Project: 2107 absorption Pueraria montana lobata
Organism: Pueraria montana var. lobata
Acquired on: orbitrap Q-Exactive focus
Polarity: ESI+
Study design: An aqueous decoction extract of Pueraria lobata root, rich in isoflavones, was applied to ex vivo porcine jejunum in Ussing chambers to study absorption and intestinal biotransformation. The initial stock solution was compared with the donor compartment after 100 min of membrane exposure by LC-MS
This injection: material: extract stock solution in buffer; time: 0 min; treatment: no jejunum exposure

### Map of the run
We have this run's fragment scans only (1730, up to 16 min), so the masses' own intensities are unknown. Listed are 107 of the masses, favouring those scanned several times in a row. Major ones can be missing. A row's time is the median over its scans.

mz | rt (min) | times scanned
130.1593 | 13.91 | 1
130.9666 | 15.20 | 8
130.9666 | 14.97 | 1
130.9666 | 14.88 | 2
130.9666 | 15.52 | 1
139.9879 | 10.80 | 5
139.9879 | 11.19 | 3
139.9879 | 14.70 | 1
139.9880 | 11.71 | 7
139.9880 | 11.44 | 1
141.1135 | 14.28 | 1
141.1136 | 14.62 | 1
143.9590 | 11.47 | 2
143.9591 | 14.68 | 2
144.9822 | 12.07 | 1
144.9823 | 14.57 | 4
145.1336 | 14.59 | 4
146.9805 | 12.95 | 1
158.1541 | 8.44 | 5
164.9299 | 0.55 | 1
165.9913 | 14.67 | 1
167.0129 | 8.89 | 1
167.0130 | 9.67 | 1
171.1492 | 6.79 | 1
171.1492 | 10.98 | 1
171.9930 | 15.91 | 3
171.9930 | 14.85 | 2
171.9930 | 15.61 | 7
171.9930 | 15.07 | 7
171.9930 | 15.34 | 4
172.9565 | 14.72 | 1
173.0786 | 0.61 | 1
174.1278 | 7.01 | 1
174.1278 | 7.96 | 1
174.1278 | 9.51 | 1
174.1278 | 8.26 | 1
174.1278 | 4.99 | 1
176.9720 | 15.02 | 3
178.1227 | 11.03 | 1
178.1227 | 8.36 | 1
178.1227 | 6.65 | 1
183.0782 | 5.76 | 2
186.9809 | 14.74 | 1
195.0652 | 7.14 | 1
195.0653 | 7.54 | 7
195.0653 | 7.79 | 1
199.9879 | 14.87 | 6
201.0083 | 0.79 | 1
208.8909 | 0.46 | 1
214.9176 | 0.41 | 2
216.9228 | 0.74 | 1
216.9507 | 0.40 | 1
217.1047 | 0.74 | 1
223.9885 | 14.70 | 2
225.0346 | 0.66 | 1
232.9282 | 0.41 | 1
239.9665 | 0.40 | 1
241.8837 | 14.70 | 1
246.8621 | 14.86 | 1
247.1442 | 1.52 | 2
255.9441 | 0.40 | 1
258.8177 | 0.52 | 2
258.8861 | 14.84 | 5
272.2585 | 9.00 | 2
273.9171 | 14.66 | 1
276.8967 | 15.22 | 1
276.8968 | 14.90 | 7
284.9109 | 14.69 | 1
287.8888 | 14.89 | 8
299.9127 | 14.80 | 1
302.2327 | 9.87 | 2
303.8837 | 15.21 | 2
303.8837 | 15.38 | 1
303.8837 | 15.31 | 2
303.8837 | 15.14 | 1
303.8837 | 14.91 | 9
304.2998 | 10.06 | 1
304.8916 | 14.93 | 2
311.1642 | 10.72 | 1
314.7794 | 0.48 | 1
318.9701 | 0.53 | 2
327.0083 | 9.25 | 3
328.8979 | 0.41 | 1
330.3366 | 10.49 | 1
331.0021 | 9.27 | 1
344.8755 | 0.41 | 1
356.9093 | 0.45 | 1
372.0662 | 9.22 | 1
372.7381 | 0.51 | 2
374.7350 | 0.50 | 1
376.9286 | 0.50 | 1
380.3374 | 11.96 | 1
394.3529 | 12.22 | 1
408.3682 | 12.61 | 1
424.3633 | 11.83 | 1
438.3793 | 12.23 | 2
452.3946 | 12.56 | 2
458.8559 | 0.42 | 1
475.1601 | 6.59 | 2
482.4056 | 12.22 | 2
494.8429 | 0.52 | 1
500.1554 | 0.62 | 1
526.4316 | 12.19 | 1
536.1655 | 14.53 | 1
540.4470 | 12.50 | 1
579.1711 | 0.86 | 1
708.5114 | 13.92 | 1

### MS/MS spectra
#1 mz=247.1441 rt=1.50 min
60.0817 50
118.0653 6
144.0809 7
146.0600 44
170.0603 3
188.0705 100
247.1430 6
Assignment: Neutral formula C14H18N2O2 ([M+H]+); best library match Hypaphorine, SMILES C[N+](C)(C)C(Cc1c[nH]c2ccccc12)C(=O)[O-]. Compound class: Organic acids and derivatives > Carboxylic acids and derivatives.
Peaks:
- 60.0817 C3H10N+ protonated trimethylamine
- 118.0653 C8H8N+ from *c1c[nH]c2ccccc12
- 144.0809 C10H10N+ loss of C4H9NO2
- 146.0600 C9H8NO+ loss of C5H11NO
- 170.0603 C11H8NO+
- 188.0705 C11H10NO2+ loss of C3H9N
- 247.1430 C14H19N2O2+ (precursor)

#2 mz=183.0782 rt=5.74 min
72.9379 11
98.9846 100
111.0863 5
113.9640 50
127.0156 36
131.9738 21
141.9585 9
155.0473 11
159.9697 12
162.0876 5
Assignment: Best structure, with high confidence: Triethyl phosphate, CCOP(=O)(OCC)OCC (C6H15O4P, [M+H]+). Estimated probability 0.96. Likely class: Organic phosphoric acids and derivatives.
Candidates for C6H15O4P [M+H]+, with the chance of each:
- Triethyl phosphate, CCOP(=O)(OCC)OCC 0.96
- not listed 0.04
Peaks:
- 98.9846 H4O4P+ loss of C6H12
- 127.0156 C2H8O4P+ loss of C4H8
- 155.0473 C4H12O4P+ loss of C2H4

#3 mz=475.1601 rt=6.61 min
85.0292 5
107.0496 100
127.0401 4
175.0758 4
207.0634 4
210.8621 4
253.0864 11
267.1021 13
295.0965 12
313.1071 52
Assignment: Tentatively COc1ccc(C2=CC(=O)OC2Cc2ccc(O)cc2)c(OC2OC(CO)C(O)C(O)C2O)c1 or a related isomer (C24H26O10, [M+H]+). Estimated probability 0.51.
Candidates for C24H26O10 [M+H]+, with the chance of each:
- COc1ccc(C2=CC(=O)OC2Cc2ccc(O)cc2)c(OC2OC(CO)C(O)C(O)C2O)c1 0.45
- COc1ccc(C2=CC(=O)OC2Cc2ccc(OC3OC(CO)C(O)C(O)C3O)cc2)c(O)c1 0.08
- not listed 0.47
Peaks:
- 85.0292 C4H5O2+
- 107.0496 C7H7O+
- 253.0864 C16H13O3+
- 267.1021 C17H15O3+
- 295.0965 C18H15O4+ loss of C6H12O6
- 313.1071 C18H17O5+ loss of C6H10O5

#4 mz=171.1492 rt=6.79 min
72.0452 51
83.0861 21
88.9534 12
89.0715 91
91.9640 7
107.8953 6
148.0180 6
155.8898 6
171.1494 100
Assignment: Tentatively 3-Cyclohexyl-1,1-dimethylurea, CN(C)C(=O)NC1CCCCC1 or a related isomer (C9H18N2O, [M+H]+). Estimated probability 0.56.
Candidates for C9H18N2O [M+H]+, with the chance of each:
- 3-Cyclohexyl-1,1-dimethylurea, CN(C)C(=O)NC1CCCCC1 0.33
- not listed 0.67
Peaks:
- 72.0452 C3H6NO+ loss of C6H13N
- 83.0861 C6H11+ loss of C3H8N2O
- 89.0715 C3H9N2O+ loss of C6H10
- 171.1494 C9H19N2O+ (precursor)

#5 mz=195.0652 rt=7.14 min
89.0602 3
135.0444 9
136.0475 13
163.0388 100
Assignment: C10H11O4+; most likely C10H10O4 as [M+H]+. No structure assigned. Estimated probability 0.98.
Peaks:
- 135.0444 C8H7O2+ loss of C2H4O2
- 163.0388 C9H7O3+ loss of CH4O

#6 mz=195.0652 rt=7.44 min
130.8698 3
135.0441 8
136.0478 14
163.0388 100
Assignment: C10H11O4+; most likely C10H10O4 as [M+H]+. No structure assigned. Estimated probability 0.98.
Peaks:
- 135.0441 C8H7O2+ loss of C2H4O2
- 163.0388 C9H7O3+ loss of CH4O

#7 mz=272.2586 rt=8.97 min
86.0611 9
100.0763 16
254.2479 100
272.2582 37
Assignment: C16H34NO2+; most likely C16H33NO2 as [M+H]+. No structure assigned. Estimated probability 0.81.
Candidates for C16H33NO2 [M+H]+, with the chance of each:
- CCCCCCCCCCCCN1CCOC(O)C1 (in silico) 0.11
- not listed 0.89
Peaks:
- 86.0611 C4H8NO+ loss of C12H26O
- 100.0763 C5H10NO+ loss of C11H24O
- 254.2479 C16H32NO+ loss of H2O
- 272.2582 C16H34NO2+ (precursor)

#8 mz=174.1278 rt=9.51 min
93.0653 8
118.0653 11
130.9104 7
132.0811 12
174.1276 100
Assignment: C12H16N+; most likely C12H15N as [M+H]+. No structure assigned. Estimated probability 0.90.
Candidates for C12H15N [M+H]+, with the chance of each:
- 1-Butyl-1H-indole, CCCCn1ccc2ccccc21 0.24
- 3-butyl-1H-indole, CCCCc1c[nH]c2ccccc12 0.04
- not listed 0.72
Peaks:
- 118.0653 C8H8N+ loss of C4H8
- 132.0811 C9H10N+ loss of C3H6
- 174.1276 C12H16N+ (precursor)

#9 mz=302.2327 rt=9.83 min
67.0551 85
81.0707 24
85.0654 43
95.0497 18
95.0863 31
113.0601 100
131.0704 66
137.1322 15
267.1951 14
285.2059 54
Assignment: C16H32NO4+; most likely C16H28O4 as [M+NH4]+. No structure assigned. Estimated probability 0.94.
Peaks:
- 67.0551 C5H7+
- 81.0707 C6H9+
- 85.0654 C5H9O+
- 95.0497 C6H7O+
- 95.0863 C7H11+
- 113.0601 C6H9O2+ loss of C10H23NO2
- 131.0704 C6H11O3+ loss of C10H21NO
- 137.1322 C10H17+ loss of C6H15NO4
- 267.1951 C16H27O3+ loss of H2O + NH3
- 285.2059 C16H29O4+ loss of NH3

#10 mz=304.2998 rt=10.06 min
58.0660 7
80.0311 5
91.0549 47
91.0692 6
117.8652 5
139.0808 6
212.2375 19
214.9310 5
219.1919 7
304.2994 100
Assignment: Tentatively Benzododecinium, CCCCCCCCCCCC[N+](C)(C)Cc1ccccc1 or a related isomer (C21H38N, [M]+). The call may need more than this one scan. Estimated probability 0.60.
Peaks:
- 58.0660 C3H8N+
- 91.0549 C7H7+
- 212.2375 C14H30N+ loss of C7H8
- 304.2994 C21H38N+ (precursor)

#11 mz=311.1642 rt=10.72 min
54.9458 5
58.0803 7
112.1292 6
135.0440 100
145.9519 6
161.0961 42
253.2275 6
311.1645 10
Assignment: [M+H]+ of C20H22O3; best candidate, uncertain: Avobenzone, COc1ccc(C(=O)CC(=O)c2ccc(C(C)(C)C)cc2)cc1. Estimated probability 0.61. Likely class: Linear 1,3-diarylpropanoids.
Candidates for C20H22O3 [M+H]+, with the chance of each:
- Avobenzone, COc1ccc(C(=O)CC(=O)c2ccc(C(C)(C)C)cc2)cc1 0.61
- not listed 0.39
Peaks:
- 135.0440 C8H7O2+ loss of C12H16O
- 161.0961 C11H13O+ loss of C9H10O2
- 311.1645 C20H23O3+ (precursor)

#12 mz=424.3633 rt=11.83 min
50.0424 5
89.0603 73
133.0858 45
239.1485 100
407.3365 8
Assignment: Tentatively Laureth-5, CCCCCCCCCCCCOCCOCCOCCOCCOCCO or a related isomer (C22H46O6, [M+NH4]+). Estimated probability 0.70.
Peaks:
- 239.1485 C10H23O6+ loss of C12H27N
- 407.3365 C22H47O6+ loss of NH3

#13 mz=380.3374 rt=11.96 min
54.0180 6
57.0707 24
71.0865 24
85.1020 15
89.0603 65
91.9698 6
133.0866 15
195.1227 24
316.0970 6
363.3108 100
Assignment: Likely 3,6,9,12-Tetraoxatetracosan-1-ol, CCCCCCCCCCCCOCCOCCOCCOCCO or a close isomer (C20H42O5, [M+NH4]+). Estimated probability 0.77. Likely class: Organooxygen compounds.
Peaks:
- 57.0707 C4H9+
- 71.0865 C5H11+
- 85.1020 C6H13+
- 195.1227 C8H19O5+ loss of C12H27N
- 363.3108 C20H43O5+ loss of NH3

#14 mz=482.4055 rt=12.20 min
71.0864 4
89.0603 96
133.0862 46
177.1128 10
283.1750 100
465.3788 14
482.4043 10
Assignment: C25H56NO7+; most likely C25H52O7 as [M+NH4]+. No structure assigned. Estimated probability 0.92. Likely class: Organooxygen compounds.
Candidates for C25H52O7 [M+NH4]+, with the chance of each:
- CCCCCCCCCCCCCOCCOCCOCCOCCOCCOCCO 0.28
- CCCCCCCCCCCC(C)OCCOCCOCCOCCOCCOCCO (in silico) 0.06
- not listed 0.66
Peaks:
- 283.1750 C12H27O7+ loss of C13H29N
- 465.3788 C25H53O7+ loss of NH3
- 482.4043 C25H56NO7+ (precursor)

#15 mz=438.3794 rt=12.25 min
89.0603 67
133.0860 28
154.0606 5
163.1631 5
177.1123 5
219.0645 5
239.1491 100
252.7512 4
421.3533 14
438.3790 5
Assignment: C23H52NO6+; most likely C23H48O6 as [M+NH4]+. No structure assigned. Estimated probability 0.91.
Candidates for C23H48O6 [M+NH4]+, with the chance of each:
- 2-[2-[2-[2-(2-tridecoxyethoxy)ethoxy]ethoxy]ethoxy]ethanol, CCCCCCCCCCCCCOCCOCCOCCOCCOCCO 0.15
- CCCCCCCCCCCC(C)OCCOCCOCCOCCOCCO (in silico) 0.05
- not listed 0.80
Peaks:
- 239.1491 C10H23O6+ loss of C13H29N
- 421.3533 C23H49O6+ loss of NH3
- 438.3790 C23H52NO6+ (precursor)

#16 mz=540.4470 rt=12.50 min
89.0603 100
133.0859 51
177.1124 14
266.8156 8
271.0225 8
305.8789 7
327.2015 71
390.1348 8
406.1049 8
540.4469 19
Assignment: Tentatively CCCCCCCCCCCCCCOCCOCCOCCOCCOCCOCCOCCO or a related isomer (C28H58O8, [M+NH4]+). Estimated probability 0.59. Likely class: Organooxygen compounds.
Peaks:
- 327.2015 C14H31O8+
- 540.4469 C28H62NO8+ (precursor)

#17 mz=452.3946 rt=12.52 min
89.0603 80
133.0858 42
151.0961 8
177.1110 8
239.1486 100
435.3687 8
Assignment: Likely CCCCCCCCCCCCCCOCCOCCOCCOCCOCCO or a close isomer (C24H50O6, [M+NH4]+). Estimated probability 0.75. Likely class: Organooxygen compounds.
Peaks:
- 151.0961 C6H15O4+
- 239.1486 C10H23O6+
- 435.3687 C24H51O6+ loss of NH3

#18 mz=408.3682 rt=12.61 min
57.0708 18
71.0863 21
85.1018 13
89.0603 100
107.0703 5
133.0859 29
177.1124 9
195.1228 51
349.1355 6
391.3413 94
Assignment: Tentatively 2-[2-[2-(2-tetradecoxyethoxy)ethoxy]ethoxy]ethanol, CCCCCCCCCCCCCCOCCOCCOCCOCCO or a related isomer (C22H46O5, [M+NH4]+). Estimated probability 0.68. Likely class: Organooxygen compounds.
Peaks:
- 57.0708 C4H9+
- 71.0863 C5H11+
- 85.1018 C6H13+
- 107.0703 C4H11O3+
- 195.1228 C8H19O5+
- 391.3413 C22H47O5+ loss of NH3

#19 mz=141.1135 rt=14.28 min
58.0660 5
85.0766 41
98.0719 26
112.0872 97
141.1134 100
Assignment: [M+H]+ of C6H12N4, probably Methenamine, C1N2CN3CN1CN(C2)C3. Estimated probability 0.90. Likely class: Diazinanes.
Candidates for C6H12N4 [M+H]+, with the chance of each:
- Methenamine, C1N2CN3CN1CN(C2)C3 0.90
- not listed 0.10
Peaks:
- 58.0660 C3H8N+ loss of C3H5N3
- 85.0766 C4H9N2+ loss of C2H4N2
- 98.0719 C4H8N3+ loss of C2H5N
- 112.0872 C5H10N3+ loss of CH3N
- 141.1134 C6H13N4+ (precursor)

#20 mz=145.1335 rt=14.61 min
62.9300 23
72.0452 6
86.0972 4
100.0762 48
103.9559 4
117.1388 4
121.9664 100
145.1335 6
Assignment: C7H17N2O+; most likely C7H16N2O as [M+H]+. No structure assigned. Much of the strong signal is not assigned to this ion.

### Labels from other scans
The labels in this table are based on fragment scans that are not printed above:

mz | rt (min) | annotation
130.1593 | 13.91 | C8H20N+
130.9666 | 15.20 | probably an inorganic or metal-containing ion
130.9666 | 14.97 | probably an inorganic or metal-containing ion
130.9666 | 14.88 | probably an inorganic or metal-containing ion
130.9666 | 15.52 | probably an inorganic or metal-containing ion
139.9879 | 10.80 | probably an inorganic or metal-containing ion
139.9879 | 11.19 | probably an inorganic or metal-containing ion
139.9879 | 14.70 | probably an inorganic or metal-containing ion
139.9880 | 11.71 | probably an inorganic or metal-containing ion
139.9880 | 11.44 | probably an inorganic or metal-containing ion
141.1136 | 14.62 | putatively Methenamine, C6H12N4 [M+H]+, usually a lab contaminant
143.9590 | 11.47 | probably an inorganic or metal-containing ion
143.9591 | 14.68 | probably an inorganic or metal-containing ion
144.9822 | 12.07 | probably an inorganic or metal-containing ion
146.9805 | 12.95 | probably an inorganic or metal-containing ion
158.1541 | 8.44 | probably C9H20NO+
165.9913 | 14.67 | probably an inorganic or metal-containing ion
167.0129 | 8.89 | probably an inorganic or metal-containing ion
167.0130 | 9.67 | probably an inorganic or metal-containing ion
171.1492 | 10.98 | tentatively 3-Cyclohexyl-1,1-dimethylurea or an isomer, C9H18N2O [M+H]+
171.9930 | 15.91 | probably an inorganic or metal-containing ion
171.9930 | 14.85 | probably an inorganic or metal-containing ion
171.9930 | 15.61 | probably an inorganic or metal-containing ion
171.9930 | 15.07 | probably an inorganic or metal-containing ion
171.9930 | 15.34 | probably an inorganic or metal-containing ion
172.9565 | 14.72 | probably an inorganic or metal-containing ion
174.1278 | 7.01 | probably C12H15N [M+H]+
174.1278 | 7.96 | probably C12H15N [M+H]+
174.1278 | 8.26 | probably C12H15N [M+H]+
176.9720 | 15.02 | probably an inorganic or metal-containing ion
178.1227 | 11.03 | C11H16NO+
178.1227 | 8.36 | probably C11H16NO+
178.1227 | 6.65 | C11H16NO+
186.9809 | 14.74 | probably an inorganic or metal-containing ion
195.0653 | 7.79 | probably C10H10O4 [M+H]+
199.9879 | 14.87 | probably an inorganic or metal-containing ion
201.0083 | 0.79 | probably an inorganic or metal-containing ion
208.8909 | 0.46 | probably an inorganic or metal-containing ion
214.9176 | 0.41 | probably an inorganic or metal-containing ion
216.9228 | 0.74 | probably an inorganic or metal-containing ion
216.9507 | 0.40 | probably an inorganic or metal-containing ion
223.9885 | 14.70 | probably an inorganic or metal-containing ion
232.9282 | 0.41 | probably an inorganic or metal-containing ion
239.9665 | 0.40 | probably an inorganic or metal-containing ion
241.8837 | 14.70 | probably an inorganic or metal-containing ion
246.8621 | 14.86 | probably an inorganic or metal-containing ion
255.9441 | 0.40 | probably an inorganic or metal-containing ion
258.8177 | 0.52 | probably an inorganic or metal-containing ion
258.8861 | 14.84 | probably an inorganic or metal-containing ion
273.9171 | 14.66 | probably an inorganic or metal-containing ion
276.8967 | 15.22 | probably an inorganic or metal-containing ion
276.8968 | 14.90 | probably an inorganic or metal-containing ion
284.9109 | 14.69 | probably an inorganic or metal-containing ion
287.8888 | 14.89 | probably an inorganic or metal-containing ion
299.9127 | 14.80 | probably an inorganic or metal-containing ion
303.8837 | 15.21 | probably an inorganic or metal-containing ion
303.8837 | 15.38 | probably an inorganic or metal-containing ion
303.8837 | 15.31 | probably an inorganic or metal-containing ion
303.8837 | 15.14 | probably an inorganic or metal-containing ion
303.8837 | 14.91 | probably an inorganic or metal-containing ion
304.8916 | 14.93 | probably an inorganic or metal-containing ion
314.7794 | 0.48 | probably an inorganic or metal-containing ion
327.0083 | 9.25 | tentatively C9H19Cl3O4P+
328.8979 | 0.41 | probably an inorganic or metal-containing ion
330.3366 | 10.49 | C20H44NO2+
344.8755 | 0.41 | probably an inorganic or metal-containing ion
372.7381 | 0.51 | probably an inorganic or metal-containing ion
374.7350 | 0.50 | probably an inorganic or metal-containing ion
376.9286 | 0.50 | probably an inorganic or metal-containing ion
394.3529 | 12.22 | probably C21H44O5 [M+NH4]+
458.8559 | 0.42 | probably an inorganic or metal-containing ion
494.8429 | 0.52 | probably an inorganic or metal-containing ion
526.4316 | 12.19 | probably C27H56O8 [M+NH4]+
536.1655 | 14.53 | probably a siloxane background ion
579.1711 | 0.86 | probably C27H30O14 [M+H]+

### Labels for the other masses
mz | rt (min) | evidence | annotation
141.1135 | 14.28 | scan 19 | likely Methenamine, C6H12N4 [M+H]+, usually a lab contaminant
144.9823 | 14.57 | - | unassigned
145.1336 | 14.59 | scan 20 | probably C7H16N2O [M+H]+ (the spectrum may be mixed)
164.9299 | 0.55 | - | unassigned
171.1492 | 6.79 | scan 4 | tentatively 3-Cyclohexyl-1,1-dimethylurea or an isomer, C9H18N2O [M+H]+
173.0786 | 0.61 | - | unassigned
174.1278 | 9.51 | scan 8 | probably C12H15N [M+H]+
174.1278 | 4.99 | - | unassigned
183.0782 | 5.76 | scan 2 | Triethyl phosphate, C6H15O4P [M+H]+, usually a lab contaminant
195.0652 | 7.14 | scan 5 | probably C10H10O4 [M+H]+
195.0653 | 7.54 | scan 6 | probably C10H10O4 [M+H]+
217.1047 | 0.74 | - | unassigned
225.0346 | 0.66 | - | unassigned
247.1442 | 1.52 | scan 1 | putatively Hypaphorine, C14H18N2O2 [M+H]+
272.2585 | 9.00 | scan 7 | probably C16H33NO2 [M+H]+
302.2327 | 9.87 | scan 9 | probably C16H28O4 [M+NH4]+
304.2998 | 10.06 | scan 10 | tentatively Benzododecinium or an isomer, C21H38N [M]+, usually a lab contaminant
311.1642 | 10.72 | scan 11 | tentatively Avobenzone, C20H22O3 [M+H]+
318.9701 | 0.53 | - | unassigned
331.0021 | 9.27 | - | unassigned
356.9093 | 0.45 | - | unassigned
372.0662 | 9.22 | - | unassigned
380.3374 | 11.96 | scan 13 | likely 3,6,9,12-Tetraoxatetracosan-1-ol or an isomer, C20H42O5 [M+NH4]+, usually a lab contaminant
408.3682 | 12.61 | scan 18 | tentatively 2-[2-[2-(2-tetradecoxyethoxy)ethoxy]ethoxy]ethanol or an isomer, C22H46O5 [M+NH4]+, usually a lab contaminant
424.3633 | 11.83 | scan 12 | tentatively Laureth-5 or an isomer, C22H46O6 [M+NH4]+, usually a lab contaminant
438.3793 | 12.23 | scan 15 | probably C23H48O6 [M+NH4]+
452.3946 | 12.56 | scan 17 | likely CCCCCCCCCCCCCCOCCOCCOCCOCCOCCO or an isomer, C24H50O6 [M+NH4]+, usually a lab contaminant
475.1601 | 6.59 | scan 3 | tentatively COc1ccc(C2=CC(=O)OC2Cc2ccc(O)cc2)c(OC2OC(CO)C(O)C(O)C2O)c1 or an isomer, C24H26O10 [M+H]+
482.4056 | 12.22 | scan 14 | probably C25H52O7 [M+NH4]+
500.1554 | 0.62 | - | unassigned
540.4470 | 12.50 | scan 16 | tentatively CCCCCCCCCCCCCCOCCOCCOCCOCCOCCOCCOCCO or an isomer, C28H58O8 [M+NH4]+, usually a lab contaminant
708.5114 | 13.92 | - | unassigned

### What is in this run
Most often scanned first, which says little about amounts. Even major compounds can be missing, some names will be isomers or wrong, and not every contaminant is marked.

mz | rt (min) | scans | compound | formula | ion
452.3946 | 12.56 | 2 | likely CCCCCCCCCCCCCCOCCOCCOCCOCCOCCO or an isomer, usually a lab contaminant | C24H50O6 | [M+NH4]+
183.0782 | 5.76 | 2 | Triethyl phosphate, usually a lab contaminant | C6H15O4P | [M+H]+
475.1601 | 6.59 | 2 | tentatively COc1ccc(C2=CC(=O)OC2Cc2ccc(O)cc2)c(OC2OC(CO)C(O)C(O)C2O)c1 or an isomer | C24H26O10 | [M+H]+
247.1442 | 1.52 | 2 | putatively Hypaphorine | C14H18N2O2 | [M+H]+
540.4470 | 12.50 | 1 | tentatively CCCCCCCCCCCCCCOCCOCCOCCOCCOCCOCCOCCO or an isomer, usually a lab contaminant | C28H58O8 | [M+NH4]+
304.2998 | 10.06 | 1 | tentatively Benzododecinium or an isomer, usually a lab contaminant | C21H38N | [M]+
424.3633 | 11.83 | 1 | tentatively Laureth-5 or an isomer, usually a lab contaminant | C22H46O6 | [M+NH4]+
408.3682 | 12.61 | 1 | tentatively 2-[2-[2-(2-tetradecoxyethoxy)ethoxy]ethoxy]ethanol or an isomer, usually a lab contaminant | C22H46O5 | [M+NH4]+
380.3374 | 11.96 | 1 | likely 3,6,9,12-Tetraoxatetracosan-1-ol or an isomer, usually a lab contaminant | C20H42O5 | [M+NH4]+
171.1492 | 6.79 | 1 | tentatively 3-Cyclohexyl-1,1-dimethylurea or an isomer | C9H18N2O | [M+H]+
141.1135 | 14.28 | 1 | likely Methenamine, usually a lab contaminant | C6H12N4 | [M+H]+
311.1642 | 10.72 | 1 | tentatively Avobenzone | C20H22O3 | [M+H]+